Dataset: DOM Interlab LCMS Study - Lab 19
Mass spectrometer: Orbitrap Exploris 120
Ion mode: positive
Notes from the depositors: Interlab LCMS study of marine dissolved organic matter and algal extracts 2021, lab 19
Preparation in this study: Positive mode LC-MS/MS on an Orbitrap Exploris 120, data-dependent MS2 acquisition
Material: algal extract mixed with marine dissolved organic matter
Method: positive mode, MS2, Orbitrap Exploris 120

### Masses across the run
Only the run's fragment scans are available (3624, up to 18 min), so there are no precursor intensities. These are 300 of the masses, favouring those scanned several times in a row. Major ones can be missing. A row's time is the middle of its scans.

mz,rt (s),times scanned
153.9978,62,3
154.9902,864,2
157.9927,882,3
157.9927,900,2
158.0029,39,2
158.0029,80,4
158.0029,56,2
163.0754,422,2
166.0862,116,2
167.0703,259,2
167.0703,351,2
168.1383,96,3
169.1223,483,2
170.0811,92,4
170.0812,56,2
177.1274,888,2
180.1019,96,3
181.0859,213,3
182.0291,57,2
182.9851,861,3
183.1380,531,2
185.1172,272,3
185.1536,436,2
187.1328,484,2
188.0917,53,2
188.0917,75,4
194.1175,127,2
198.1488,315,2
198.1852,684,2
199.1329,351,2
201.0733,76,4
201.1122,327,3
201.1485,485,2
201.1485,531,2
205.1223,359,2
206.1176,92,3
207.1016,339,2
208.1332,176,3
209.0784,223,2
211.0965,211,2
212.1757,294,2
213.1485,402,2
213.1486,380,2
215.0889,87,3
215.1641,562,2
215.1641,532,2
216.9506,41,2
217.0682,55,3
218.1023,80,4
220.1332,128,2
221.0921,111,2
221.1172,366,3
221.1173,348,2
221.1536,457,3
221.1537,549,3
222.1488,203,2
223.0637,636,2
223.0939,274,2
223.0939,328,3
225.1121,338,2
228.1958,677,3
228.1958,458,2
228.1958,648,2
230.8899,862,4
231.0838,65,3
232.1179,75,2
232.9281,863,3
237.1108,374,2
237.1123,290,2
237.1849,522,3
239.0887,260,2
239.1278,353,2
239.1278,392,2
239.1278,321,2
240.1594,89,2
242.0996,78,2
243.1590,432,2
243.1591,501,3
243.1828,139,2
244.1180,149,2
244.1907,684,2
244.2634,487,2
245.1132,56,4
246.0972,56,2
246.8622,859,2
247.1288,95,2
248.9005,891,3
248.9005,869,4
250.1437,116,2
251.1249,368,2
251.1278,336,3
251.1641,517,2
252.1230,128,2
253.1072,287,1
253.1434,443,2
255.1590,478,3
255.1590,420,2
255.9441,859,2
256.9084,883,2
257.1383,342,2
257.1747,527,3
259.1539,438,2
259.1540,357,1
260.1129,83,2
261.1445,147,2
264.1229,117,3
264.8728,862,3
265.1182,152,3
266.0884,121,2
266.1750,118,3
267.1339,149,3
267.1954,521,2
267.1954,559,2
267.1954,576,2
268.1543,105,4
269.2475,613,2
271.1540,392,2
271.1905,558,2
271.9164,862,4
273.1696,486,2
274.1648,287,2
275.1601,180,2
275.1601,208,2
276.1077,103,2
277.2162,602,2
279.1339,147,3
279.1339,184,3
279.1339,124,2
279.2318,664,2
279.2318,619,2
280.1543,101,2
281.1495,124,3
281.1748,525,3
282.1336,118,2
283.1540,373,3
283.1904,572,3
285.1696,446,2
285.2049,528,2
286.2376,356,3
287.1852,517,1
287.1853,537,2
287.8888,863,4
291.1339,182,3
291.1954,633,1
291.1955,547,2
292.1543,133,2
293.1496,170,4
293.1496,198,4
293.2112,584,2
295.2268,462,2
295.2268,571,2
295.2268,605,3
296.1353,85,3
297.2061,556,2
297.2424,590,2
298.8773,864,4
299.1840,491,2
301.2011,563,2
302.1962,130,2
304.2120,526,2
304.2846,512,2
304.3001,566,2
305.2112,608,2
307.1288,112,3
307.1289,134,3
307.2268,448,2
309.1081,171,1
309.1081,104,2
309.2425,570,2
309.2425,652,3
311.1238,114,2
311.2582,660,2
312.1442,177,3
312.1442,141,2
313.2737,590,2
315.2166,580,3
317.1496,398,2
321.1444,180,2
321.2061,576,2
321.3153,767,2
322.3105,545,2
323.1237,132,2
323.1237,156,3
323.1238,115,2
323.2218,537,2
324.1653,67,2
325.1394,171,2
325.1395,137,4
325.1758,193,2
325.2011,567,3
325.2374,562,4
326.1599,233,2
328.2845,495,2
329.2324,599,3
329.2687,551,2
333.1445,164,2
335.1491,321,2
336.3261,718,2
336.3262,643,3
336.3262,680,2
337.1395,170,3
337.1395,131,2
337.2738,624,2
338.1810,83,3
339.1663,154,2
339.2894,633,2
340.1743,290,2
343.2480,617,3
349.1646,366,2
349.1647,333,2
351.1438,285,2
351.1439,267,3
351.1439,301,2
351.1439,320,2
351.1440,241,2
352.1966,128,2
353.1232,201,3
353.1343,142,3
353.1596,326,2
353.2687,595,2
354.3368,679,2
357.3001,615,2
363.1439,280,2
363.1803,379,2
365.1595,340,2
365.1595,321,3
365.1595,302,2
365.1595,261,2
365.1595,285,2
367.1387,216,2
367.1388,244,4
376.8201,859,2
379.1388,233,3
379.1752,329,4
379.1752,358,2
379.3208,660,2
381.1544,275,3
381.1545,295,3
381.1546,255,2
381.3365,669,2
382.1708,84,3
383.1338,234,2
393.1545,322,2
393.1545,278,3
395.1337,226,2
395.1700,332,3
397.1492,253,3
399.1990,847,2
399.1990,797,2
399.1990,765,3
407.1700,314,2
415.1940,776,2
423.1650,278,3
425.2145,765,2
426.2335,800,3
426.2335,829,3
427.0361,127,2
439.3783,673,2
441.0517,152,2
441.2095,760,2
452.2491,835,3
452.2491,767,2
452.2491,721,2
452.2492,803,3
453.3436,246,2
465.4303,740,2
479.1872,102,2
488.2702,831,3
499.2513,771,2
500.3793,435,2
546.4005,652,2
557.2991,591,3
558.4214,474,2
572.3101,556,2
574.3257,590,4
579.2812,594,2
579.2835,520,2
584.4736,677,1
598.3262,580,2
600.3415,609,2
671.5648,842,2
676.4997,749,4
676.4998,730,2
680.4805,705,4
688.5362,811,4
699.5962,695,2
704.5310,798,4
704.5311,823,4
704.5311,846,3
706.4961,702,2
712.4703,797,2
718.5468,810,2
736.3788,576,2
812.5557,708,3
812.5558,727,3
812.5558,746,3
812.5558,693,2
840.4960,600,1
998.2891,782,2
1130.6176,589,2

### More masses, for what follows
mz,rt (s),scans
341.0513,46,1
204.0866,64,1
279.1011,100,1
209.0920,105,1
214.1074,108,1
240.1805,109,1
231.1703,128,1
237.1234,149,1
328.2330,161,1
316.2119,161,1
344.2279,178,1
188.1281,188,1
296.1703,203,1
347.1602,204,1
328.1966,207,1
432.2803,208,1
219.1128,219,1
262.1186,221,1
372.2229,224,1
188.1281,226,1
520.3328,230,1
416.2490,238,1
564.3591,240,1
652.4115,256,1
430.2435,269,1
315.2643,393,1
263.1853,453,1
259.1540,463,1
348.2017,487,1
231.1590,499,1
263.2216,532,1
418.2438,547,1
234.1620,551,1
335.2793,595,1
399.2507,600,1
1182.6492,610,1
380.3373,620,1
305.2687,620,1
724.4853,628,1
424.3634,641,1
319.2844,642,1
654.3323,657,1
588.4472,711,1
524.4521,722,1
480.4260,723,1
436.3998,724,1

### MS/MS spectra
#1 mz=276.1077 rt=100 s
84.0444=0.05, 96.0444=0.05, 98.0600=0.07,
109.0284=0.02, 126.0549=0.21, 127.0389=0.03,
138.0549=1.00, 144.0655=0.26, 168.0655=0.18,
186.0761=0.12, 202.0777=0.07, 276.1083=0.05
Likely N-Acetylmuramic Acid, CC(=O)NC1C(O)OC(CO)C(O)C1OC(C)C(=O)O or a close isomer (C11H19NO8, [M+H-H2O]+). Class: Organooxygen compounds.
Peaks: 84.0444: C4H6NO+; 96.0444: C5H6NO+; 98.0600: C5H8NO+; 126.0549: C6H8NO2+; 138.0549: C7H8NO2+; 144.0655: C6H10NO3+; 168.0655: C8H10NO3+; 186.0761: C8H12NO4+ loss of C3H6O3; 276.1083: precursor
Structure candidates, most likely first: N-Acetylmuramic Acid, CC(=O)NC1C(O)OC(CO)C(O)C1OC(C)C(=O)O as [M+H-H2O]+ (0.39); CC(O)=NC1C2OCC(O2)C(O)C1OC(C)C(=O)O as [M+H]+ (0.13); something else (0.48)

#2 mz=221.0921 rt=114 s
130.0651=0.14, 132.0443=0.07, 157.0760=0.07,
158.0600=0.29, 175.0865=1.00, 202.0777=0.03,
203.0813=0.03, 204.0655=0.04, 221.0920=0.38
[M+H]+ of C11H12N2O3; best candidate, uncertain: Oxindolylalanine, NC(CC1C(=O)Nc2ccccc21)C(=O)O. Class: Indoles and derivatives.
Peaks: 130.0651: C9H8N+ loss of C2H5NO3; 132.0443: C8H6NO+ loss of C3H7NO2; 157.0760: C10H9N2+ loss of CH2O2 + H2O; 158.0600: C10H8NO+ loss of CH5NO2; 175.0865: C10H11N2O+ loss of CH2O2; 204.0655: C11H10NO3+ loss of NH3; 221.0920: precursor
Structure candidates for C11H12N2O3 [M+H]+, most likely first: Oxindolylalanine, NC(CC1C(=O)Nc2ccccc21)C(=O)O (0.64); O=C(O)C1CC2c3ccccc3NOC2N1 (0.04); 2-(3-amino-2-oxo-3,4-dihydro-1H-quinolin-4-yl)acetic acid, NC1C(=O)Nc2ccccc2C1CC(=O)O (0.04); O=C(O)C1CC2(O)c3ccccc3NC2N1 (0.03); something else (0.25)

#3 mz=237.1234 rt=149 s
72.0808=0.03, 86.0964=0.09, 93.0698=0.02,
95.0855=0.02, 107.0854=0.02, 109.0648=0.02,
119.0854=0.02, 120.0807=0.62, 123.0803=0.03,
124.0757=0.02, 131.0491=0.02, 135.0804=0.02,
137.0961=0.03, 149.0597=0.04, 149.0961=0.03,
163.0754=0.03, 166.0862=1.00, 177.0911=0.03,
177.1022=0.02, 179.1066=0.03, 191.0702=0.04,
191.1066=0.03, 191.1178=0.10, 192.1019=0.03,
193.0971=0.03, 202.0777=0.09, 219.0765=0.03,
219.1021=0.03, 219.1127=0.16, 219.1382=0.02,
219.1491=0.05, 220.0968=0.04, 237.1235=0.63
Tentatively Ala-phe, CC(N)C(=O)NC(Cc1ccccc1)C(=O)O or a related isomer (C12H16N2O3, [M+H]+).
Peaks: 86.0964: C5H12N+; 120.0807: C8H10N+; 149.0597: C9H9O2+ loss of C3H8N2O; 166.0862: C9H12NO2+ loss of C3H5NO; 191.1178: C11H15N2O+ loss of CH2O2; 219.1127: C12H15N2O2+ loss of H2O; 220.0968: C12H14NO3+ loss of NH3; 237.1235: precursor

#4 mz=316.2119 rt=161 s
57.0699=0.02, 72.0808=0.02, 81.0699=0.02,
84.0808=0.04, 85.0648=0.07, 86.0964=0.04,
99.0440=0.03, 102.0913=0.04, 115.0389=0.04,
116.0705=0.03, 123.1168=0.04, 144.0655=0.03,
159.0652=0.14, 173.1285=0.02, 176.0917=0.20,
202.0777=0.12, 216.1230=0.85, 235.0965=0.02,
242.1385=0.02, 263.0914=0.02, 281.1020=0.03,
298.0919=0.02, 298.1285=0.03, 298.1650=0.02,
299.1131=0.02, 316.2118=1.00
[M+H]+ of C16H29NO5; best candidate, uncertain: COC(=O)CCC(=O)OCCN1C(C)(C)CC(O)CC1(C)C.
Peaks: 84.0808: C5H10N+; 85.0648: C5H9O+; 86.0964: C5H12N+; 102.0913: C5H12NO+; 115.0389: C5H7O3+; 159.0652: C7H11O4+; 176.0917: C7H14NO4+; 216.1230: C10H18NO4+; 316.2118: precursor
Structure candidates for C16H29NO5 [M+H]+, most likely first: COC(=O)CCC(=O)OCCN1C(C)(C)CC(O)CC1(C)C (0.63); C=C(CC(=O)OC)OOCCN1C(C)(C)CC(O)CC1(C)C (0.06); COC(=O)CCC(=O)OCCN1C(C)(C)CCC(O)C1(C)C (0.03); something else (0.28)

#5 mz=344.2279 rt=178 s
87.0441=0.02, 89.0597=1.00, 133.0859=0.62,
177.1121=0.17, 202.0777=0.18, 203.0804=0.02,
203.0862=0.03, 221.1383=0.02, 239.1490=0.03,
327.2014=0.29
[M+NH4]+ of C14H30O8: heptaethylene glycol, OCCOCCOCCOCCOCCOCCOCCO. Class: Organooxygen compounds.
Peaks: 89.0597: C4H9O2+ from *CCOCCO; 133.0859: C6H13O3+ from *CCOCCOCCO; 177.1121: C8H17O4+ from *CCOCCOCCOCCO; 327.2014: C14H31O8+ loss of NH3
Structure candidates for C14H30O8 [M+NH4]+, most likely first: heptaethylene glycol, OCCOCCOCCOCCOCCOCCOCCO (0.95); something else (0.05)

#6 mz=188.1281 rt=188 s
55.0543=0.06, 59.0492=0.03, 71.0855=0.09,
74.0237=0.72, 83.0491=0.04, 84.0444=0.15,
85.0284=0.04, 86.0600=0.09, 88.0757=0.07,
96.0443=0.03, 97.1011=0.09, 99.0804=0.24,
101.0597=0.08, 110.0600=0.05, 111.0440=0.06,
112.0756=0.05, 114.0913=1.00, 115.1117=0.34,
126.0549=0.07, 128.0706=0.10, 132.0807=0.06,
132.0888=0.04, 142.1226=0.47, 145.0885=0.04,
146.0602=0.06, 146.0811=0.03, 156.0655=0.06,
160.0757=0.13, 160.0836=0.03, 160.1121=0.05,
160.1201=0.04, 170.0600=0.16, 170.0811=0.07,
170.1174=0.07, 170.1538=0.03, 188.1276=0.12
[M+H]+ of C9H17NO3; best candidate, uncertain: 2-amino-4-oxononanoic acid, CCCCCC(=O)CC(N)C(=O)O.
Peaks: 55.0543: C4H7+; 71.0855: C5H11+; 74.0237: C2H4NO2+; 83.0491: C5H7O+; 84.0444: C4H6NO+; 86.0600: C4H8NO+; 88.0757: C4H10NO+; 97.1011: C7H13+ loss of C2H5NO3; 99.0804: C6H11O+ loss of C3H7NO2; 101.0597: C5H9O2+ loss of C4H9NO; 110.0600: C6H8NO+; 111.0440: C6H7O2+; 112.0756: C6H10NO+ loss of C3H8O2; 114.0913: C6H12NO+ loss of C3H6O2; 115.1117: C7H15O+ loss of C2H3NO2; 126.0549: C6H8NO2+; 128.0706: C6H10NO2+ loss of C3H8O; 142.1226: C8H16NO+ loss of CH2O2; 170.1174: C9H16NO2+ loss of H2O; 188.1276: precursor
Structure candidates for C9H17NO3 [M+H]+, most likely first: 2-amino-4-oxononanoic acid, CCCCCC(=O)CC(N)C(=O)O (0.63); something else (0.37)

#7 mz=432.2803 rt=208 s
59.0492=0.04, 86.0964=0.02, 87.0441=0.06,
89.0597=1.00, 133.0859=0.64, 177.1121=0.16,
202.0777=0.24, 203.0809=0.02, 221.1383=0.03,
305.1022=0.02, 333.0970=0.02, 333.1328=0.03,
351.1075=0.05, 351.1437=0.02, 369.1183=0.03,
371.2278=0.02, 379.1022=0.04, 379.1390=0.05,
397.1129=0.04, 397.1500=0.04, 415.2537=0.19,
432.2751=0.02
Likely Nonaethylene glycol, OCCOCCOCCOCCOCCOCCOCCOCCOCCO (C18H38O10, [M+NH4]+). Class: Organooxygen compounds.
Peaks: 87.0441: C4H7O2+; 89.0597: C4H9O2+ from *CCOCCO; 133.0859: C6H13O3+ from *CCOCCOCCO; 177.1121: C8H17O4+ from *CCOCCOCCOCCO; 415.2537: C18H39O10+ loss of NH3; 432.2751: precursor
Structure candidates for C18H38O10 [M+NH4]+, most likely first: Nonaethylene glycol, OCCOCCOCCOCCOCCOCCOCCOCCOCCO (0.84); something else (0.16)

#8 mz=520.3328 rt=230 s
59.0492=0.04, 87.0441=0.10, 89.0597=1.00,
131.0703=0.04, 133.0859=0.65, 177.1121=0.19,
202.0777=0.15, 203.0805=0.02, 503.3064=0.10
Neutral formula C22H46O12 ([M+NH4]+); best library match undecaethylene glycol, SMILES OCCOCCOCCOCCOCCOCCOCCOCCOCCOCCOCCO. Belongs to Organic oxygen compounds > Organooxygen compounds.
Peaks: 87.0441: C4H7O2+; 89.0597: C4H9O2+ from *CCOCCO; 131.0703: C6H11O3+; 133.0859: C6H13O3+ from *CCOCCOCCO; 177.1121: C8H17O4+ from *CCOCCOCCOCCO; 503.3064: C22H47O12+ loss of NH3

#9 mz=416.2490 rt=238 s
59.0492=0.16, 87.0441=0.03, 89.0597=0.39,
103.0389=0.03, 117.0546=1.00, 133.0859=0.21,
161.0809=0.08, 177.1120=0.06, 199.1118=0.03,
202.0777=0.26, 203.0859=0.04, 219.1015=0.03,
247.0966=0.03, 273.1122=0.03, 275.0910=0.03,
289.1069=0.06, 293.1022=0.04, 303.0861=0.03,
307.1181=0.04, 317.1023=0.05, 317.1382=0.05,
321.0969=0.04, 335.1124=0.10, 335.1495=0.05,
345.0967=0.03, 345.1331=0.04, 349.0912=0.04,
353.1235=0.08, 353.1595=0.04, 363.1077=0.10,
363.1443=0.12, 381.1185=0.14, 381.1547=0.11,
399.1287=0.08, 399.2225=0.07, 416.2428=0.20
Tentatively COC(=O)COCCOCCOCCOCCOCCOCCOCCO or a related isomer (C17H34O10, [M+NH4]+). Class: Carboxylic acids and derivatives.
Peaks: 59.0492: C3H7O+; 89.0597: C4H9O2+; 117.0546: C5H9O3+; 133.0859: C6H13O3+; 161.0809: C7H13O4+; 177.1120: C8H17O4+; 399.2225: C17H35O10+ loss of NH3
Structure candidates for C17H34O10 [M+NH4]+, most likely first: COC(=O)COCCOCCOCCOCCOCCOCCOCCO (0.38); something else (0.62)

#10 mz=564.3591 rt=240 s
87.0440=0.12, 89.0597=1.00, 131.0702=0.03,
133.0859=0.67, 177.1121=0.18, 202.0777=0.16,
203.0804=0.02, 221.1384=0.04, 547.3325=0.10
[M+NH4]+ of C24H50O13. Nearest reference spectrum dodecaethylene glycol, C(O)COCCOCCOCCOCCOCCOCCOCCOCCOCCOCCOCCO; the fit is partial, so an isomer is as likely. Class: Organooxygen compounds.
Peaks: 87.0440: C4H7O2+; 89.0597: C4H9O2+; 131.0702: C6H11O3+; 133.0859: C6H13O3+; 177.1121: C8H17O4+; 221.1384: C10H21O5+; 547.3325: C24H51O13+ loss of NH3

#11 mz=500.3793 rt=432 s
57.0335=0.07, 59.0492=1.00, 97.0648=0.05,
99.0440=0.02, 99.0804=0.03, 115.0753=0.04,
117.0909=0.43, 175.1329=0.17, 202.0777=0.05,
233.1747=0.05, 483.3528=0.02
Likely PPG (8), CC(O)COC(C)COC(C)COC(C)COC(C)COC(C)COC(C)COC(C)CO (C24H50O9, [M+NH4]+). Class: Organooxygen compounds.
Peaks: 57.0335: C3H5O+; 59.0492: C3H7O+; 97.0648: C6H9O+; 115.0753: C6H11O2+; 117.0909: C6H13O2+; 175.1329: C9H19O3+; 233.1747: C12H25O4+
Structure candidates for C24H50O9 [M+NH4]+, most likely first: PPG (8), CC(O)COC(C)COC(C)COC(C)COC(C)COC(C)COC(C)COC(C)CO (0.71); CC(O)COC(C)COC(C)COC(C)COCC(C)OCC(C)OCC(C)OCC(C)O (0.06); something else (0.23)

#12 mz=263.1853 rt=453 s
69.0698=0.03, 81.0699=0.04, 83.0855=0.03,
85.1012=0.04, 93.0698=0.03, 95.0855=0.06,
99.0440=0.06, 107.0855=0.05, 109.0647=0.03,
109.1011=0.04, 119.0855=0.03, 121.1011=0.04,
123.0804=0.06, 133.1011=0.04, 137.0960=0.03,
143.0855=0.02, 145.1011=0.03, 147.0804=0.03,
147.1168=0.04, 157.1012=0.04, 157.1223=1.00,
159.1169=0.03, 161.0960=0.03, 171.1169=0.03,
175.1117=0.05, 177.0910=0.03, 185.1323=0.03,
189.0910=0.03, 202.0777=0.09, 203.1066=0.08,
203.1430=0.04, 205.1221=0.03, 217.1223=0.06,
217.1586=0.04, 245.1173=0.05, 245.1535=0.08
Likely 2-[2-(2-hydroxyethoxy)ethoxy]ethyl heptanoate, CCCCCCC(=O)OCCOCCOCCO (C13H26O5, [M+H]+). Class: Fatty Acyls.
Peaks: 95.0855: C7H11+; 99.0440: C5H7O2+; 107.0855: C8H11+; 109.1011: C8H13+; 157.1223: C9H17O2+ from *CCOC(=O)CCCCCC; 175.1117: C12H15O+
Structure candidates for C13H26O5 [M+H]+, most likely first: 2-[2-(2-hydroxyethoxy)ethoxy]ethyl heptanoate, CCCCCCC(=O)OCCOCCOCCO (0.70); something else (0.30)

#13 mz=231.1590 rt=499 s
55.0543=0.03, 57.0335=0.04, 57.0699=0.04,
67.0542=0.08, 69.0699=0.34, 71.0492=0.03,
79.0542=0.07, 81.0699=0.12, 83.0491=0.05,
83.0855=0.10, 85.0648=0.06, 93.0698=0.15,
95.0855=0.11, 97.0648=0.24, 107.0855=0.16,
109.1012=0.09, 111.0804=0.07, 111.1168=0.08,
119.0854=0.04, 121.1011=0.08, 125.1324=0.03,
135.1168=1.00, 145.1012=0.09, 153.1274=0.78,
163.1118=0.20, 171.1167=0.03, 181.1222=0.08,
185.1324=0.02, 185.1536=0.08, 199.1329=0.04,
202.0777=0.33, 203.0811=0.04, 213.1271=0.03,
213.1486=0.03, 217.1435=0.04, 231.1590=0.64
Tentatively 11-methoxy-11-oxoundecanoic acid, COC(=O)CCCCCCCCCC(=O)O or a related isomer (C12H22O4, [M+H]+).
Peaks: 57.0335: C3H5O+; 67.0542: C5H7+; 69.0699: C5H9+; 79.0542: C6H7+; 81.0699: C6H9+; 83.0491: C5H7O+; 83.0855: C6H11+; 85.0648: C5H9O+; 93.0698: C7H9+; 95.0855: C7H11+; 97.0648: C6H9O+; 107.0855: C8H11+; 109.1012: C8H13+; 111.0804: C7H11O+; 111.1168: C8H15+; 135.1168: C10H15+; 145.1012: C11H13+; 153.1274: C10H17O+ loss of C2H6O3; 163.1118: C11H15O+; 181.1222: C11H17O2+; 185.1536: C11H21O2+ loss of CH2O2; 217.1435: C11H21O4+ loss of CH2; 231.1590: precursor
Structure candidates for C12H22O4 [M+H]+, most likely first: 11-methoxy-11-oxoundecanoic acid, COC(=O)CCCCCCCCCC(=O)O (0.11); Dodecanedioic acid, O=C(O)CCCCCCCCCCC(=O)O (0.11); something else (0.78)

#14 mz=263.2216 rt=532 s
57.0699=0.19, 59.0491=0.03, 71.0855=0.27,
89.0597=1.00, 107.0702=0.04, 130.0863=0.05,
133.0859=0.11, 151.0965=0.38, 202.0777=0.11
[M+H]+ of C14H30O4; best candidate, uncertain: 2-[2-(2-octoxyethoxy)ethoxy]ethanol, CCCCCCCCOCCOCCOCCO. Class: Organooxygen compounds.
Peaks: 57.0699: C4H9+; 71.0855: C5H11+; 107.0702: C4H11O3+; 151.0965: C6H15O4+
Structure candidates for C14H30O4 [M+H]+, most likely first: 2-[2-(2-octoxyethoxy)ethoxy]ethanol, CCCCCCCCOCCOCCOCCO (0.69); 2-[2-[2-(2-ethylhexoxy)ethoxy]ethoxy]ethanol, CCCCC(CC)COCCOCCOCCO (0.04); something else (0.27)

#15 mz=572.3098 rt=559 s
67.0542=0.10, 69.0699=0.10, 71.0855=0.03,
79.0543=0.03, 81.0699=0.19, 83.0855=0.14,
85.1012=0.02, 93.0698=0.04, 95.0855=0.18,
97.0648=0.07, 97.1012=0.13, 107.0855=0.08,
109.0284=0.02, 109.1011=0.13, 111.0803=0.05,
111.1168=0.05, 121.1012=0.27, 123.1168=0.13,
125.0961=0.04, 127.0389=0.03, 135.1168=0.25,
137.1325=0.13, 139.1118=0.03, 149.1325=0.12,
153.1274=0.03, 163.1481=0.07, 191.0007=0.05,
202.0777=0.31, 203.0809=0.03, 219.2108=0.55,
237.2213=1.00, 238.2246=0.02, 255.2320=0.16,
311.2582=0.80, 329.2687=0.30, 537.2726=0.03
Likely the lipid SQMG 16:1 (C25H46O11S, [M+NH4]+).
Peaks: 67.0542: C5H7+; 69.0699: C5H9+; 81.0699: C6H9+; 83.0855: C6H11+; 95.0855: C7H11+; 97.0648: C6H9O+; 97.1012: C7H13+; 107.0855: C8H11+; 109.1011: C8H13+; 111.0803: C7H11O+; 111.1168: C8H15+; 135.1168: C10H15+; 137.1325: C10H17+; 149.1325: C11H17+; 163.1481: C12H19+; 191.0007: C6H7O5S+; 219.2108: C16H27+; 237.2213: C16H29O+; 255.2320: C16H31O2+; 311.2582: C19H35O3+; 329.2687: C19H37O4+

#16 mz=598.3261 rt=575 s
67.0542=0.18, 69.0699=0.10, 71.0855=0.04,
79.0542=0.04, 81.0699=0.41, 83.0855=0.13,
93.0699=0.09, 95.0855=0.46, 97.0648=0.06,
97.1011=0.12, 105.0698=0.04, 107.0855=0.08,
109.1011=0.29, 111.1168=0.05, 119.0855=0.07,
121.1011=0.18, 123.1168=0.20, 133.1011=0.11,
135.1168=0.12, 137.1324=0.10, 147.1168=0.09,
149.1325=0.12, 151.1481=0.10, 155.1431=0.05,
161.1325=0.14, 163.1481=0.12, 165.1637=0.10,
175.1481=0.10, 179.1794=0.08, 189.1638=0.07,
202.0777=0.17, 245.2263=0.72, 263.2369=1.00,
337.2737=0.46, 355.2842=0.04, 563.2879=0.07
A weak lead: SQMG 18:2, C27H48O11S, [M+NH4]+.
Peaks: 67.0542: C5H7+; 69.0699: C5H9+; 81.0699: C6H9+; 83.0855: C6H11+; 93.0699: C7H9+; 95.0855: C7H11+; 97.0648: C6H9O+; 97.1011: C7H13+; 105.0698: C8H9+; 107.0855: C8H11+; 109.1011: C8H13+; 111.1168: C8H15+; 119.0855: C9H11+; 133.1011: C10H13+; 135.1168: C10H15+; 137.1324: C10H17+; 147.1168: C11H15+; 149.1325: C11H17+; 151.1481: C11H19+; 155.1431: C10H19O+; 161.1325: C12H17+; 163.1481: C12H19+; 165.1637: C12H21+; 175.1481: C13H19+; 179.1794: C13H23+; 189.1638: C14H21+; 245.2263: C18H29+; 263.2369: C18H31O+; 337.2737: C21H37O3+; 355.2842: C21H39O4+; 563.2879: C27H47O10S+ loss of H2O + NH3

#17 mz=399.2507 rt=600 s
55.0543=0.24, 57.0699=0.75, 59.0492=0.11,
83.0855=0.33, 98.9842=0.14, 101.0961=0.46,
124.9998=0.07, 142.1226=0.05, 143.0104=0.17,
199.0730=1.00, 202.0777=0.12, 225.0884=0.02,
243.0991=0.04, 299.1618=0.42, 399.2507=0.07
[M+H]+ of C18H39O7P: Tri(butoxyethyl)phosphate, CCCCOCCOP(=O)(OCCOCCCC)OCCOCCCC. Class: Organic phosphoric acids and derivatives.
Peaks: 55.0543: C4H7+; 57.0699: C4H9+ from *CCCC; 59.0492: C3H7O+; 83.0855: C6H11+; 98.9842: H4O4P+; 101.0961: C6H13O+ from *CCOCCCC; 124.9998: C2H6O4P+; 143.0104: C2H8O5P+; 199.0730: C6H16O5P+; 299.1618: C12H28O6P+ from *OP(=O)(OCCOCCCC)OCCOCCCC; 399.2507: precursor
Structure candidates for C18H39O7P [M+H]+, most likely first: Tri(butoxyethyl)phosphate, CCCCOCCOP(=O)(OCCOCCCC)OCCOCCCC (0.97); something else (0.03)

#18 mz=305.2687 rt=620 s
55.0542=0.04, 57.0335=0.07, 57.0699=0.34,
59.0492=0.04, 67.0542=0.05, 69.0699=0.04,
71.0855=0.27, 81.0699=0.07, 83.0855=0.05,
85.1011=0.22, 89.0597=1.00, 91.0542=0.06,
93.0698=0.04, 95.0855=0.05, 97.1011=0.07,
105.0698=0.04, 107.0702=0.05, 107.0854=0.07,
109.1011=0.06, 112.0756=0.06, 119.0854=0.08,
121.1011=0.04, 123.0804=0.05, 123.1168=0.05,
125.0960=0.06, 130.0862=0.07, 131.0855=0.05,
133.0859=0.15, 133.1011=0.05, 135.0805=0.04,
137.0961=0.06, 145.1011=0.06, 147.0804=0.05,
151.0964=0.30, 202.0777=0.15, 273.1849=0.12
Tentatively 2-[2-(2-undecoxyethoxy)ethoxy]ethanol, CCCCCCCCCCCOCCOCCOCCO or a related isomer (C17H36O4, [M+H]+). Class: Organooxygen compounds.
Peaks: 57.0335: C3H5O+; 57.0699: C4H9+; 67.0542: C5H7+; 71.0855: C5H11+; 81.0699: C6H9+; 83.0855: C6H11+; 85.1011: C6H13+; 91.0542: C7H7+; 95.0855: C7H11+; 97.1011: C7H13+; 105.0698: C8H9+; 107.0702: C4H11O3+; 107.0854: C8H11+; 109.1011: C8H13+; 119.0854: C9H11+; 125.0960: C8H13O+; 133.1011: C10H13+; 151.0964: C6H15O4+

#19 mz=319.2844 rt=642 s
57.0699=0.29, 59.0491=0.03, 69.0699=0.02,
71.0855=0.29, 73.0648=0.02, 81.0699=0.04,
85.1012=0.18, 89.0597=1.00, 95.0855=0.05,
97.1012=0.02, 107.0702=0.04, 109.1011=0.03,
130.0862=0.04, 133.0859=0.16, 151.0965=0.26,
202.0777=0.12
C18H38O4, seen as [M+H]+. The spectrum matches Triethylene Glycol Monododecyl Ether, CCCCCCCCCCCCOCCOCCOCCO (MSI level 2). Branching and double-bond position are not determined by this spectrum.
Peaks: 57.0699: C4H9+; 71.0855: C5H11+; 73.0648: C4H9O+; 85.1012: C6H13+; 97.1012: C7H13+; 107.0702: C4H11O3+; 151.0965: C6H15O4+

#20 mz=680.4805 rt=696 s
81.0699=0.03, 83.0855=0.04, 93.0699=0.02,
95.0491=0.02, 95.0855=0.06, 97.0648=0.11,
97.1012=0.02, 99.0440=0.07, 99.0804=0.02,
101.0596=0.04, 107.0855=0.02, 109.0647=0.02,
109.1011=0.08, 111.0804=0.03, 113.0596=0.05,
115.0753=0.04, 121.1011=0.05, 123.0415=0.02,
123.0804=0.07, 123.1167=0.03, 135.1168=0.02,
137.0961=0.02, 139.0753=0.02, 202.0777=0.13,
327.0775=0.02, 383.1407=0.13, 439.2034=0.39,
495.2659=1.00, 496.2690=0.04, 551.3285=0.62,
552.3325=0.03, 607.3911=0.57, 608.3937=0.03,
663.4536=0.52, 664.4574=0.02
Likely Tris(2,4-di-tert-butylphenyl)phosphate, CC(C)(C)c1ccc(OP(=O)(Oc2ccc(C(C)(C)C)cc2C(C)(C)C)Oc2ccc(C(C)(C)C)cc2C(C)(C)C)c(C(C)(C)C)c1 (C42H63O4P, [M+NH4]+). Class: Organic phosphoric acids and derivatives.
Peaks: 95.0855: C7H11+; 97.0648: C6H9O+; 109.1011: C8H13+; 383.1407: C22H24O4P+; 439.2034: C26H32O4P+; 495.2659: C30H40O4P+; 551.3285: C34H48O4P+; 607.3911: C38H56O4P+ loss of C4H11N; 663.4536: C42H64O4P+ loss of NH3
Structure candidates for C42H63O4P [M+NH4]+, most likely first: Tris(2,4-di-tert-butylphenyl)phosphate, CC(C)(C)c1ccc(OP(=O)(Oc2ccc(C(C)(C)C)cc2C(C)(C)C)Oc2ccc(C(C)(C)C)cc2C(C)(C)C)c(C(C)(C)C)c1 (0.78); something else (0.22)

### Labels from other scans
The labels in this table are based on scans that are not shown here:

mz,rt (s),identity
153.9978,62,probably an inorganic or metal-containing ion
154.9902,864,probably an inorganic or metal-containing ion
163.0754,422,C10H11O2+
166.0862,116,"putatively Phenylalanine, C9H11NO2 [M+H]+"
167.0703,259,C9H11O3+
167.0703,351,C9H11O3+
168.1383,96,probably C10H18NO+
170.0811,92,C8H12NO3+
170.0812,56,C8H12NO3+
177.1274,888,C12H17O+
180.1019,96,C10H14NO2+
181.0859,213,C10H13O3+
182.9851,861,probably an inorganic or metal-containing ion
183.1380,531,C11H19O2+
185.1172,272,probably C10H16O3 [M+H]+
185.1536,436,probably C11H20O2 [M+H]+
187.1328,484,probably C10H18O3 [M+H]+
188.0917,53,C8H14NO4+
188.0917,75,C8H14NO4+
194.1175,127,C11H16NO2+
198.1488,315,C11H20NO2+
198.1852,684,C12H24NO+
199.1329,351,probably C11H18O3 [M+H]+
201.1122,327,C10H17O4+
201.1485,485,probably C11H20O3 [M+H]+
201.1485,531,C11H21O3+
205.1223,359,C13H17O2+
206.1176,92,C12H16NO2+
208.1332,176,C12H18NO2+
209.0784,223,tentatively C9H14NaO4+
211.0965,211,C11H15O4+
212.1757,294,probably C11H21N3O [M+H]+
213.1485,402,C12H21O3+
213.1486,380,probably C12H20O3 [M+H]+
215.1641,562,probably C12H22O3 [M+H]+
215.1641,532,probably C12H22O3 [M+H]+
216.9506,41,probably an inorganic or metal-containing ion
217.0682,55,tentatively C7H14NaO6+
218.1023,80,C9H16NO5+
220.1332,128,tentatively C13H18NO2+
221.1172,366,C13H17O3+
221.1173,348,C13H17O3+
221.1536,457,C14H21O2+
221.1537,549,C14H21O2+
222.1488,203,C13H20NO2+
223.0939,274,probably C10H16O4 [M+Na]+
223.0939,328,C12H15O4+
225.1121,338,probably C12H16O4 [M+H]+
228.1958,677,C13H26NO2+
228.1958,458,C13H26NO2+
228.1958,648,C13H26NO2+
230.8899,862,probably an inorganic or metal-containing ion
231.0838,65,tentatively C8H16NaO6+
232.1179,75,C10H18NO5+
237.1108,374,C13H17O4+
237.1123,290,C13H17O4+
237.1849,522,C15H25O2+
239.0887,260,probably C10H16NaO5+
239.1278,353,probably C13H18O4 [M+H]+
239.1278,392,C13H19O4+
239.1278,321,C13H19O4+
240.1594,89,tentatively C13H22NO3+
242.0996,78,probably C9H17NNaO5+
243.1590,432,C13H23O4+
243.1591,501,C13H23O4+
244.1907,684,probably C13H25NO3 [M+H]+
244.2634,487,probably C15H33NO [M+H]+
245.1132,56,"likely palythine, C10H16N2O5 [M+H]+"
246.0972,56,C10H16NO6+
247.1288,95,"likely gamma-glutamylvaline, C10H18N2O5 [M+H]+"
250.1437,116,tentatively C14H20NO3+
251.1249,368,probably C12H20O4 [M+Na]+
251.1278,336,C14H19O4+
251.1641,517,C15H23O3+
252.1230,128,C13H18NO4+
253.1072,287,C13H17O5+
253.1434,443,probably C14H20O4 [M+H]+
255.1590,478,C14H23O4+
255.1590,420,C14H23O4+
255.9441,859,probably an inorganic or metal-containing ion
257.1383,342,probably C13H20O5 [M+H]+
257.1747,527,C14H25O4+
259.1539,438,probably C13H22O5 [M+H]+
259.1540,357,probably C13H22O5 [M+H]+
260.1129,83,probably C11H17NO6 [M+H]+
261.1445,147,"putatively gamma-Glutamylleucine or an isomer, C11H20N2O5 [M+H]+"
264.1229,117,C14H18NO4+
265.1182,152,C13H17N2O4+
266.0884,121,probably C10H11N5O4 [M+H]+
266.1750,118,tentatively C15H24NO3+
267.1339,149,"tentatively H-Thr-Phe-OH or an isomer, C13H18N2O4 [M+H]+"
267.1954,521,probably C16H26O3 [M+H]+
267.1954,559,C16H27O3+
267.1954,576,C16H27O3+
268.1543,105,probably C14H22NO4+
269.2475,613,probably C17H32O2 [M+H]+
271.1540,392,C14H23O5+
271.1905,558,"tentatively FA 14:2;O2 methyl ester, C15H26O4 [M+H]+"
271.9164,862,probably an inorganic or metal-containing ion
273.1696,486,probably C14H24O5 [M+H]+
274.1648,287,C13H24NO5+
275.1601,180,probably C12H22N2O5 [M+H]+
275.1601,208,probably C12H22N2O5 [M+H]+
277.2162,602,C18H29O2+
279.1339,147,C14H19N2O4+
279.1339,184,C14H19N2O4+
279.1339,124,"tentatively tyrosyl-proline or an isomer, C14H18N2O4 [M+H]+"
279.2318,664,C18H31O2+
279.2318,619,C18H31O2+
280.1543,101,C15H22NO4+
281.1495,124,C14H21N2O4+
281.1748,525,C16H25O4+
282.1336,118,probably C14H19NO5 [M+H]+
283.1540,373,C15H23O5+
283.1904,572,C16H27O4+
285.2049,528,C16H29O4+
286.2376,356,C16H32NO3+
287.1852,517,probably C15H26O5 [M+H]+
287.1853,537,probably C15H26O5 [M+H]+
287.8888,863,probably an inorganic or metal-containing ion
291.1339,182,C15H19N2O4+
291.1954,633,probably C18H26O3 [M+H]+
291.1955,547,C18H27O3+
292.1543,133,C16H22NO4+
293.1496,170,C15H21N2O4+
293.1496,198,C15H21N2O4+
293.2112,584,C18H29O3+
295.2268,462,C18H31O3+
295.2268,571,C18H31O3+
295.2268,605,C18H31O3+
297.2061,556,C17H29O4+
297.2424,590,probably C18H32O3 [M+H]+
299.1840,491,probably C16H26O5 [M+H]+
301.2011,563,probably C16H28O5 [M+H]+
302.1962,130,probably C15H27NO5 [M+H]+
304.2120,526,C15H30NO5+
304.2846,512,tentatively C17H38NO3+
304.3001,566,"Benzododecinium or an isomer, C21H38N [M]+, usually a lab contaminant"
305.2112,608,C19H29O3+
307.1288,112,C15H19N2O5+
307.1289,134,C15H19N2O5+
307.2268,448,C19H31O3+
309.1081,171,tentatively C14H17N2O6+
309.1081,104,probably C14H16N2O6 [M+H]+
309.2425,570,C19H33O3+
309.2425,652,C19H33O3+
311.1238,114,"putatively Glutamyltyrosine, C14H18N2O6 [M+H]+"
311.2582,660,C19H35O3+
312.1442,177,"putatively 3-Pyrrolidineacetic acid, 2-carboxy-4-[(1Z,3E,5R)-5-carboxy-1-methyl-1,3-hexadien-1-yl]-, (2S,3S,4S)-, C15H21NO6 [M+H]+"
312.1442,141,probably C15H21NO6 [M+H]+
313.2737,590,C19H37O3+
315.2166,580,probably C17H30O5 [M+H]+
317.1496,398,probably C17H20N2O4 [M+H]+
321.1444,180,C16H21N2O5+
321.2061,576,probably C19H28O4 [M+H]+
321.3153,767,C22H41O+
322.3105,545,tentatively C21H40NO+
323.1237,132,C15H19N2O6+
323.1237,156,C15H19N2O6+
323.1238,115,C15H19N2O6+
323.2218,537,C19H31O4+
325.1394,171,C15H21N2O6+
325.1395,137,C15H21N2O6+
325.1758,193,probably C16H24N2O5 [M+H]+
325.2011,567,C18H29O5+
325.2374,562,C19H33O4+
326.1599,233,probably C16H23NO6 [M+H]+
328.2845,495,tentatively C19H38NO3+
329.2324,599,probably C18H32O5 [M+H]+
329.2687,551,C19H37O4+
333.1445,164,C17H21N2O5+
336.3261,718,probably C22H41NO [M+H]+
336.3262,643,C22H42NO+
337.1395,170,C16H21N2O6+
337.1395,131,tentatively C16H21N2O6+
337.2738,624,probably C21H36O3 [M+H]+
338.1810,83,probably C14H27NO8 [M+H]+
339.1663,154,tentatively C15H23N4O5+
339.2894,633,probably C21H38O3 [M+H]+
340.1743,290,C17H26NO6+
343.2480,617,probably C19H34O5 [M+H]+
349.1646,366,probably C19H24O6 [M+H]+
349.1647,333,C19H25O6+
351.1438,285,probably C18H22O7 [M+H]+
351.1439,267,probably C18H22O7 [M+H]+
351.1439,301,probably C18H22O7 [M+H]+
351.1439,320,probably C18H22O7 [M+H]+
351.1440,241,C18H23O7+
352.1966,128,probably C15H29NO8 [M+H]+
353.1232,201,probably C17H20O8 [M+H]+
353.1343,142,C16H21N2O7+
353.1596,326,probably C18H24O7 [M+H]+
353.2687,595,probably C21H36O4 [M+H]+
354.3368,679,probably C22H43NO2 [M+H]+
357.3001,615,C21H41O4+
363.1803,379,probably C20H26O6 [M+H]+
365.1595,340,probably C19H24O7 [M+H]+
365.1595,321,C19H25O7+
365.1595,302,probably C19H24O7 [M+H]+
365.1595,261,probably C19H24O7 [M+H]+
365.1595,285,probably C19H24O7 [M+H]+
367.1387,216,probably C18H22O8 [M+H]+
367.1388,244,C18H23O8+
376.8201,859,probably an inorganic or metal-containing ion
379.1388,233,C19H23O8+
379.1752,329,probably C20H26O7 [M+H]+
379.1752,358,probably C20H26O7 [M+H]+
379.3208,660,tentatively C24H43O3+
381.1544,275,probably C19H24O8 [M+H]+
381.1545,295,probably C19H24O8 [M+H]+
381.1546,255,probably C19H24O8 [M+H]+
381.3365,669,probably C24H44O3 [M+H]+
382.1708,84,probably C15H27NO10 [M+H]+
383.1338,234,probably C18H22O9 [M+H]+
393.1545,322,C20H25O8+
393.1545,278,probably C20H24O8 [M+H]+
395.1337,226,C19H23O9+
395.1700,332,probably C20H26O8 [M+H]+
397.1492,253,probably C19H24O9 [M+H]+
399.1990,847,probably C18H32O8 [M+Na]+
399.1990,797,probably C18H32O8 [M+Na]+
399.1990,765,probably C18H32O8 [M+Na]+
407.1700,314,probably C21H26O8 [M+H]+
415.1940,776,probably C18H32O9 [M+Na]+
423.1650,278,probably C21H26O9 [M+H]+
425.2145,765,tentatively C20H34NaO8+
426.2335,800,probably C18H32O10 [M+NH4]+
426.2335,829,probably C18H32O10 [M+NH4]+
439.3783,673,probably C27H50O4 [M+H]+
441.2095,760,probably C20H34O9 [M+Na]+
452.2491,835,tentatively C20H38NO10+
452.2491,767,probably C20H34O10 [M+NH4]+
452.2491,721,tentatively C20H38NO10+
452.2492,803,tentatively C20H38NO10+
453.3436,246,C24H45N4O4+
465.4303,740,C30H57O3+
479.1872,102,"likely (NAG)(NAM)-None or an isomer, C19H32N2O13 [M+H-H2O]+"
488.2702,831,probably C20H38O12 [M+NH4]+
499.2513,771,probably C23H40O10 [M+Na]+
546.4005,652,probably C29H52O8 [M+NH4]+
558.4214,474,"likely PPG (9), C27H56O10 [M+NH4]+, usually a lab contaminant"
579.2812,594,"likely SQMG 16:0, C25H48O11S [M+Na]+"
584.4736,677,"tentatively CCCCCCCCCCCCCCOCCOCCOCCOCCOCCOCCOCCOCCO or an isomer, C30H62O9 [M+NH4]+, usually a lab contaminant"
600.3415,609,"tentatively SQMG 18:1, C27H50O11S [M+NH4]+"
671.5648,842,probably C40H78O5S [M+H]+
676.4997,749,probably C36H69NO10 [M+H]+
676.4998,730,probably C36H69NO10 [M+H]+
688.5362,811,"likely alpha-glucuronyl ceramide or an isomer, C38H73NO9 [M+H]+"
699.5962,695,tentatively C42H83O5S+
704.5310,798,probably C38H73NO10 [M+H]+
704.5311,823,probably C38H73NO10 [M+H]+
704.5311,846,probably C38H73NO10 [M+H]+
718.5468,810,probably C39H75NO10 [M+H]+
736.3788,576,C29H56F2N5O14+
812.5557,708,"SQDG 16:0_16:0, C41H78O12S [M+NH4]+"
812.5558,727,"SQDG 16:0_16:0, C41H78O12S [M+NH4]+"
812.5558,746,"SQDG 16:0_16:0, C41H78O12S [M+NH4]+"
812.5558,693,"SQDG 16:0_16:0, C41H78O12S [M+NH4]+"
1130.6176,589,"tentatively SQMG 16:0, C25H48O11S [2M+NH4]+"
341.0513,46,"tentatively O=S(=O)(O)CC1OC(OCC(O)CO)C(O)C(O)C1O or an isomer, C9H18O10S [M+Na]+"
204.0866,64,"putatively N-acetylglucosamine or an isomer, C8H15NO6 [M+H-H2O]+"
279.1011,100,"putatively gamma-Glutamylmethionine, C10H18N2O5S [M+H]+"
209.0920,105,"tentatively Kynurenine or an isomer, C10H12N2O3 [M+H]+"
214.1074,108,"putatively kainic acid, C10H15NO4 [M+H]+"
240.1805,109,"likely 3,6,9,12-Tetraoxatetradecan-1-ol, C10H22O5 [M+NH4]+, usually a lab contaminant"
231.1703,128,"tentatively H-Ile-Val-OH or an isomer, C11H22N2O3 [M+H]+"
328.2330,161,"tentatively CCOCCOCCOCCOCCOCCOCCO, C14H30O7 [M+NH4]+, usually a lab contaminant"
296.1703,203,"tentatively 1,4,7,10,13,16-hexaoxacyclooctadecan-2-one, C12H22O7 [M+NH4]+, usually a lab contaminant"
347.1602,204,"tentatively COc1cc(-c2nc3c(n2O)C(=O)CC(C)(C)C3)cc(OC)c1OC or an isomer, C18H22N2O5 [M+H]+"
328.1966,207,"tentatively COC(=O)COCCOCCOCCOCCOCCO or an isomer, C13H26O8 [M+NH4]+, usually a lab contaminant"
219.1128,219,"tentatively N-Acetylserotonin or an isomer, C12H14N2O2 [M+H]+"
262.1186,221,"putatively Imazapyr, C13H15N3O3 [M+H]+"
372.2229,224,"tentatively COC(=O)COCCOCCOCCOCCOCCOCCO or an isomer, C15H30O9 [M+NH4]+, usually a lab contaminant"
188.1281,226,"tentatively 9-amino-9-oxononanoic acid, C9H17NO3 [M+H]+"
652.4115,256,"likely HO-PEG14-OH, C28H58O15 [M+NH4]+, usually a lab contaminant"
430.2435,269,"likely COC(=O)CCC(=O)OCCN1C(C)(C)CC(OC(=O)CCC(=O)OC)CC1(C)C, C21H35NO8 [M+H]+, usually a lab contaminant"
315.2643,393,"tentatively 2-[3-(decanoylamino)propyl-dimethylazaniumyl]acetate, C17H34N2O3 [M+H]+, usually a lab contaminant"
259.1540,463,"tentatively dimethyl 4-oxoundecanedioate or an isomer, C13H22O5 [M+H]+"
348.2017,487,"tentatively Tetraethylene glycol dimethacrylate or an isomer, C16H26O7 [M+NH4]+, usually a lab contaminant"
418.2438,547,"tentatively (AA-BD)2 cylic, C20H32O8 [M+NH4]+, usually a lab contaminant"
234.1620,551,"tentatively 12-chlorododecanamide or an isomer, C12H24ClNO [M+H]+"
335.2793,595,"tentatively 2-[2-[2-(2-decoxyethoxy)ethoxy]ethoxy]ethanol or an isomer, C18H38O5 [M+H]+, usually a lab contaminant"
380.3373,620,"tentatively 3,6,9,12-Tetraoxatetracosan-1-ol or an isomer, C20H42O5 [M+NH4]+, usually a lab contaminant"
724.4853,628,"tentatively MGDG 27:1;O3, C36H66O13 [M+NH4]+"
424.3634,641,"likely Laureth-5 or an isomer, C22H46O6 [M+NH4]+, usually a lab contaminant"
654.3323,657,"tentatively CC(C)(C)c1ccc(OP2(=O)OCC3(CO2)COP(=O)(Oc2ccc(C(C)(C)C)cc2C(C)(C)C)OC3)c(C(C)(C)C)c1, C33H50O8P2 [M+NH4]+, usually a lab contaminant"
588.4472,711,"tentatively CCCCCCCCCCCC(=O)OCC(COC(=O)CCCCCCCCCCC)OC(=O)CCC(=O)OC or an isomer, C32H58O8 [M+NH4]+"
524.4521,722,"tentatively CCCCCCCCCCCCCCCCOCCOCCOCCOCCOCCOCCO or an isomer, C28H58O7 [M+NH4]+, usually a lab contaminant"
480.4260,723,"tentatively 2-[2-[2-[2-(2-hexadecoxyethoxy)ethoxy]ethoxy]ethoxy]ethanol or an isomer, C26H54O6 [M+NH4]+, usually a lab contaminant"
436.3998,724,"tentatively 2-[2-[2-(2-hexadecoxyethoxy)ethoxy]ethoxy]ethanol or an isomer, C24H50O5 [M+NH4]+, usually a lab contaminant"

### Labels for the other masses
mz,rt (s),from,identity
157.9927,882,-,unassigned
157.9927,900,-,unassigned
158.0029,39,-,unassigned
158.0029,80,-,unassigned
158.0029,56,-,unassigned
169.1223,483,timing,probably [M+H-H2O]+ of the molecule that gives 187.1328 (C10H18O3)
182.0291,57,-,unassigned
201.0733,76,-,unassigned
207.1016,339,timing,probably [M+H-H2O]+ of the molecule that gives 225.1121 (C12H16O4)
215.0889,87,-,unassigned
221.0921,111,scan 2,"tentatively Oxindolylalanine, C11H12N2O3 [M+H]+"
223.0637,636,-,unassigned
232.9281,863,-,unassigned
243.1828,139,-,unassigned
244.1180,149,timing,probably [M+H-NH3]+ of the molecule that gives 261.1445 (putatively gamma-Glutamylleucine or an isomer)
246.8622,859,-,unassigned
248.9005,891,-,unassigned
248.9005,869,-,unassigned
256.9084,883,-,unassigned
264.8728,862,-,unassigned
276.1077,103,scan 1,"likely N-Acetylmuramic Acid or an isomer, C11H19NO8 [M+H-H2O]+"
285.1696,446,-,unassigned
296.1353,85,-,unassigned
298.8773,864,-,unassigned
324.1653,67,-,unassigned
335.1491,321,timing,probably [M+H-H2O]+ of the molecule that gives 353.1596 (C18H24O7)
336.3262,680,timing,probably [M+H-H2O]+ of the molecule that gives 354.3368 (C22H43NO2)
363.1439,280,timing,probably [M+H-H2O]+ of the molecule that gives 381.1544 (C19H24O8)
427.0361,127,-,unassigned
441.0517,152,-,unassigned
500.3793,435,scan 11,"likely PPG (8), C24H50O9 [M+NH4]+, usually a lab contaminant"
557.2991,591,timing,probably [M+H]+ of the molecule that gives 579.2812 (likely SQMG 16:0)
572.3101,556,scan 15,"likely SQMG 16:1, C25H46O11S [M+NH4]+"
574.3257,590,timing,probably [M+NH4]+ of the molecule that gives 579.2812 (likely SQMG 16:0)
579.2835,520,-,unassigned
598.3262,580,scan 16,"tentatively SQMG 18:2, C27H48O11S [M+NH4]+"
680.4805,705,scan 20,"likely Tris(2,4-di-tert-butylphenyl)phosphate, C42H63O4P [M+NH4]+, usually a lab contaminant"
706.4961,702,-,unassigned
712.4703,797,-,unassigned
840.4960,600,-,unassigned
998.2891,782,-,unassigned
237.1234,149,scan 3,"tentatively Ala-phe or an isomer, C12H16N2O3 [M+H]+"
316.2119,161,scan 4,"tentatively COC(=O)CCC(=O)OCCN1C(C)(C)CC(O)CC1(C)C, C16H29NO5 [M+H]+, usually a lab contaminant"
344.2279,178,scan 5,"heptaethylene glycol, C14H30O8 [M+NH4]+, usually a lab contaminant"
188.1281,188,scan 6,"tentatively 2-amino-4-oxononanoic acid, C9H17NO3 [M+H]+"
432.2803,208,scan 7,"likely Nonaethylene glycol, C18H38O10 [M+NH4]+, usually a lab contaminant"
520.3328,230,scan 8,"putatively undecaethylene glycol, C22H46O12 [M+NH4]+, usually a lab contaminant"
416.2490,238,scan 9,"tentatively COC(=O)COCCOCCOCCOCCOCCOCCOCCO or an isomer, C17H34O10 [M+NH4]+, usually a lab contaminant"
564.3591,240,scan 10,"tentatively dodecaethylene glycol or an isomer, C24H50O13 [M+NH4]+, usually a lab contaminant"
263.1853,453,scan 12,"likely 2-[2-(2-hydroxyethoxy)ethoxy]ethyl heptanoate, C13H26O5 [M+H]+, usually a lab contaminant"
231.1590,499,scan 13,"tentatively 11-methoxy-11-oxoundecanoic acid or an isomer, C12H22O4 [M+H]+"
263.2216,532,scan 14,"tentatively 2-[2-(2-octoxyethoxy)ethoxy]ethanol, C14H30O4 [M+H]+, usually a lab contaminant"
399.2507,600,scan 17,"Tri(butoxyethyl)phosphate, C18H39O7P [M+H]+, usually a lab contaminant"
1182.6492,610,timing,probably [2M+NH4]+ of the molecule that gives 600.3415 (tentatively SQMG 18:1)
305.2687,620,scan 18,"tentatively 2-[2-(2-undecoxyethoxy)ethoxy]ethanol or an isomer, C17H36O4 [M+H]+, usually a lab contaminant"
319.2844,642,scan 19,"putatively Triethylene Glycol Monododecyl Ether or an isomer, C18H38O4 [M+H]+, usually a lab contaminant"

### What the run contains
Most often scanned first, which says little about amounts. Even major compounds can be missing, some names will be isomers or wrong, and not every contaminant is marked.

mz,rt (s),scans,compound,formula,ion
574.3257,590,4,likely SQMG 16:0,C25H48O11S,probably [M+NH4]+
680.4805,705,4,"likely Tris(2,4-di-tert-butylphenyl)phosphate, usually a lab contaminant",C42H63O4P,[M+NH4]+
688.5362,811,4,likely alpha-glucuronyl ceramide or an isomer,C38H73NO9,[M+H]+
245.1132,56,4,likely palythine,C10H16N2O5,[M+H]+
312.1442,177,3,"putatively 3-Pyrrolidineacetic acid, 2-carboxy-4-[(1Z,3E,5R)-5-carboxy-1-methyl-1,3-hexadien-1-yl]-, (2S,3S,4S)-",C15H21NO6,[M+H]+
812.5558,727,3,SQDG 16:0_16:0,C41H78O12S,[M+NH4]+
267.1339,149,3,tentatively H-Thr-Phe-OH or an isomer,C13H18N2O4,[M+H]+
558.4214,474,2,"likely PPG (9), usually a lab contaminant",C27H56O10,[M+NH4]+
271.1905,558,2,tentatively FA 14:2;O2 methyl ester,C15H26O4,[M+H]+
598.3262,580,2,tentatively SQMG 18:2,C27H48O11S,[M+NH4]+
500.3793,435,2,"likely PPG (8), usually a lab contaminant",C24H50O9,[M+NH4]+
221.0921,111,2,tentatively Oxindolylalanine,C11H12N2O3,[M+H]+
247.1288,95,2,likely gamma-glutamylvaline,C10H18N2O5,[M+H]+
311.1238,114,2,putatively Glutamyltyrosine,C14H18N2O6,[M+H]+
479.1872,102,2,likely (NAG)(NAM)-None or an isomer,C19H32N2O13,[M+H-H2O]+
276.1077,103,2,likely N-Acetylmuramic Acid or an isomer,C11H19NO8,[M+H-H2O]+
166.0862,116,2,putatively Phenylalanine,C9H11NO2,[M+H]+
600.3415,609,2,tentatively SQMG 18:1,C27H50O11S,[M+NH4]+
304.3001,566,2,"Benzododecinium or an isomer, usually a lab contaminant",C21H38N,[M]+
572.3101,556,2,likely SQMG 16:1,C25H46O11S,[M+NH4]+
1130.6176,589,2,tentatively SQMG 16:0,C25H48O11S,[2M+NH4]+
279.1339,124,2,tentatively tyrosyl-proline or an isomer,C14H18N2O4,[M+H]+
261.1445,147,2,putatively gamma-Glutamylleucine or an isomer,C11H20N2O5,[M+H]+
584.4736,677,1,"tentatively CCCCCCCCCCCCCCOCCOCCOCCOCCOCCOCCOCCOCCO or an isomer, usually a lab contaminant",C30H62O9,[M+NH4]+
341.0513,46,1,tentatively O=S(=O)(O)CC1OC(OCC(O)CO)C(O)C(O)C1O or an isomer,C9H18O10S,[M+Na]+
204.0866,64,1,putatively N-acetylglucosamine or an isomer,C8H15NO6,[M+H-H2O]+
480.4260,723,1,"tentatively 2-[2-[2-[2-(2-hexadecoxyethoxy)ethoxy]ethoxy]ethoxy]ethanol or an isomer, usually a lab contaminant",C26H54O6,[M+NH4]+
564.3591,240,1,"tentatively dodecaethylene glycol or an isomer, usually a lab contaminant",C24H50O13,[M+NH4]+
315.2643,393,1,"tentatively 2-[3-(decanoylamino)propyl-dimethylazaniumyl]acetate, usually a lab contaminant",C17H34N2O3,[M+H]+
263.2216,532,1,"tentatively 2-[2-(2-octoxyethoxy)ethoxy]ethanol, usually a lab contaminant",C14H30O4,[M+H]+
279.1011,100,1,putatively gamma-Glutamylmethionine,C10H18N2O5S,[M+H]+
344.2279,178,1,"heptaethylene glycol, usually a lab contaminant",C14H30O8,[M+NH4]+
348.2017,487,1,"tentatively Tetraethylene glycol dimethacrylate or an isomer, usually a lab contaminant",C16H26O7,[M+NH4]+
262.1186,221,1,putatively Imazapyr,C13H15N3O3,[M+H]+
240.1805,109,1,"likely 3,6,9,12-Tetraoxatetradecan-1-ol, usually a lab contaminant",C10H22O5,[M+NH4]+
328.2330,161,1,"tentatively CCOCCOCCOCCOCCOCCOCCO, usually a lab contaminant",C14H30O7,[M+NH4]+
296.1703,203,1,"tentatively 1,4,7,10,13,16-hexaoxacyclooctadecan-2-one, usually a lab contaminant",C12H22O7,[M+NH4]+
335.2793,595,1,"tentatively 2-[2-[2-(2-decoxyethoxy)ethoxy]ethoxy]ethanol or an isomer, usually a lab contaminant",C18H38O5,[M+H]+
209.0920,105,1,tentatively Kynurenine or an isomer,C10H12N2O3,[M+H]+
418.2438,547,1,"tentatively (AA-BD)2 cylic, usually a lab contaminant",C20H32O8,[M+NH4]+
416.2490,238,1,"tentatively COC(=O)COCCOCCOCCOCCOCCOCCOCCO or an isomer, usually a lab contaminant",C17H34O10,[M+NH4]+
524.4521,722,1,"tentatively CCCCCCCCCCCCCCCCOCCOCCOCCOCCOCCOCCO or an isomer, usually a lab contaminant",C28H58O7,[M+NH4]+
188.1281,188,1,tentatively 2-amino-4-oxononanoic acid,C9H17NO3,[M+H]+
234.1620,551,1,tentatively 12-chlorododecanamide or an isomer,C12H24ClNO,[M+H]+
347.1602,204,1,tentatively COc1cc(-c2nc3c(n2O)C(=O)CC(C)(C)C3)cc(OC)c1OC or an isomer,C18H22N2O5,[M+H]+
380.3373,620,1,"tentatively 3,6,9,12-Tetraoxatetracosan-1-ol or an isomer, usually a lab contaminant",C20H42O5,[M+NH4]+
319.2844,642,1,"putatively Triethylene Glycol Monododecyl Ether or an isomer, usually a lab contaminant",C18H38O4,[M+H]+
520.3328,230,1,"putatively undecaethylene glycol, usually a lab contaminant",C22H46O12,[M+NH4]+
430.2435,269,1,"likely COC(=O)CCC(=O)OCCN1C(C)(C)CC(OC(=O)CCC(=O)OC)CC1(C)C, usually a lab contaminant",C21H35NO8,[M+H]+
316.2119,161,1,"tentatively COC(=O)CCC(=O)OCCN1C(C)(C)CC(O)CC1(C)C, usually a lab contaminant",C16H29NO5,[M+H]+
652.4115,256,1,"likely HO-PEG14-OH, usually a lab contaminant",C28H58O15,[M+NH4]+
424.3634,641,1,"likely Laureth-5 or an isomer, usually a lab contaminant",C22H46O6,[M+NH4]+
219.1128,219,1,tentatively N-Acetylserotonin or an isomer,C12H14N2O2,[M+H]+
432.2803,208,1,"likely Nonaethylene glycol, usually a lab contaminant",C18H38O10,[M+NH4]+
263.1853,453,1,"likely 2-[2-(2-hydroxyethoxy)ethoxy]ethyl heptanoate, usually a lab contaminant",C13H26O5,[M+H]+
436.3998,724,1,"tentatively 2-[2-[2-(2-hexadecoxyethoxy)ethoxy]ethoxy]ethanol or an isomer, usually a lab contaminant",C24H50O5,[M+NH4]+
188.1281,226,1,tentatively 9-amino-9-oxononanoic acid,C9H17NO3,[M+H]+
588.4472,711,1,tentatively CCCCCCCCCCCC(=O)OCC(COC(=O)CCCCCCCCCCC)OC(=O)CCC(=O)OC or an isomer,C32H58O8,[M+NH4]+
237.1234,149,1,tentatively Ala-phe or an isomer,C12H16N2O3,[M+H]+
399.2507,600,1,"Tri(butoxyethyl)phosphate, usually a lab contaminant",C18H39O7P,[M+H]+
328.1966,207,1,"tentatively COC(=O)COCCOCCOCCOCCOCCO or an isomer, usually a lab contaminant",C13H26O8,[M+NH4]+
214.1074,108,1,putatively kainic acid,C10H15NO4,[M+H]+
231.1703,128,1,tentatively H-Ile-Val-OH or an isomer,C11H22N2O3,[M+H]+
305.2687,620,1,"tentatively 2-[2-(2-undecoxyethoxy)ethoxy]ethanol or an isomer, usually a lab contaminant",C17H36O4,[M+H]+
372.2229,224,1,"tentatively COC(=O)COCCOCCOCCOCCOCCOCCO or an isomer, usually a lab contaminant",C15H30O9,[M+NH4]+
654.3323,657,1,"tentatively CC(C)(C)c1ccc(OP2(=O)OCC3(CO2)COP(=O)(Oc2ccc(C(C)(C)C)cc2C(C)(C)C)OC3)c(C(C)(C)C)c1, usually a lab contaminant",C33H50O8P2,[M+NH4]+
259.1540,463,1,tentatively dimethyl 4-oxoundecanedioate or an isomer,C13H22O5,[M+H]+
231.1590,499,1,tentatively 11-methoxy-11-oxoundecanoic acid or an isomer,C12H22O4,[M+H]+
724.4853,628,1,tentatively MGDG 27:1;O3,C36H66O13,[M+NH4]+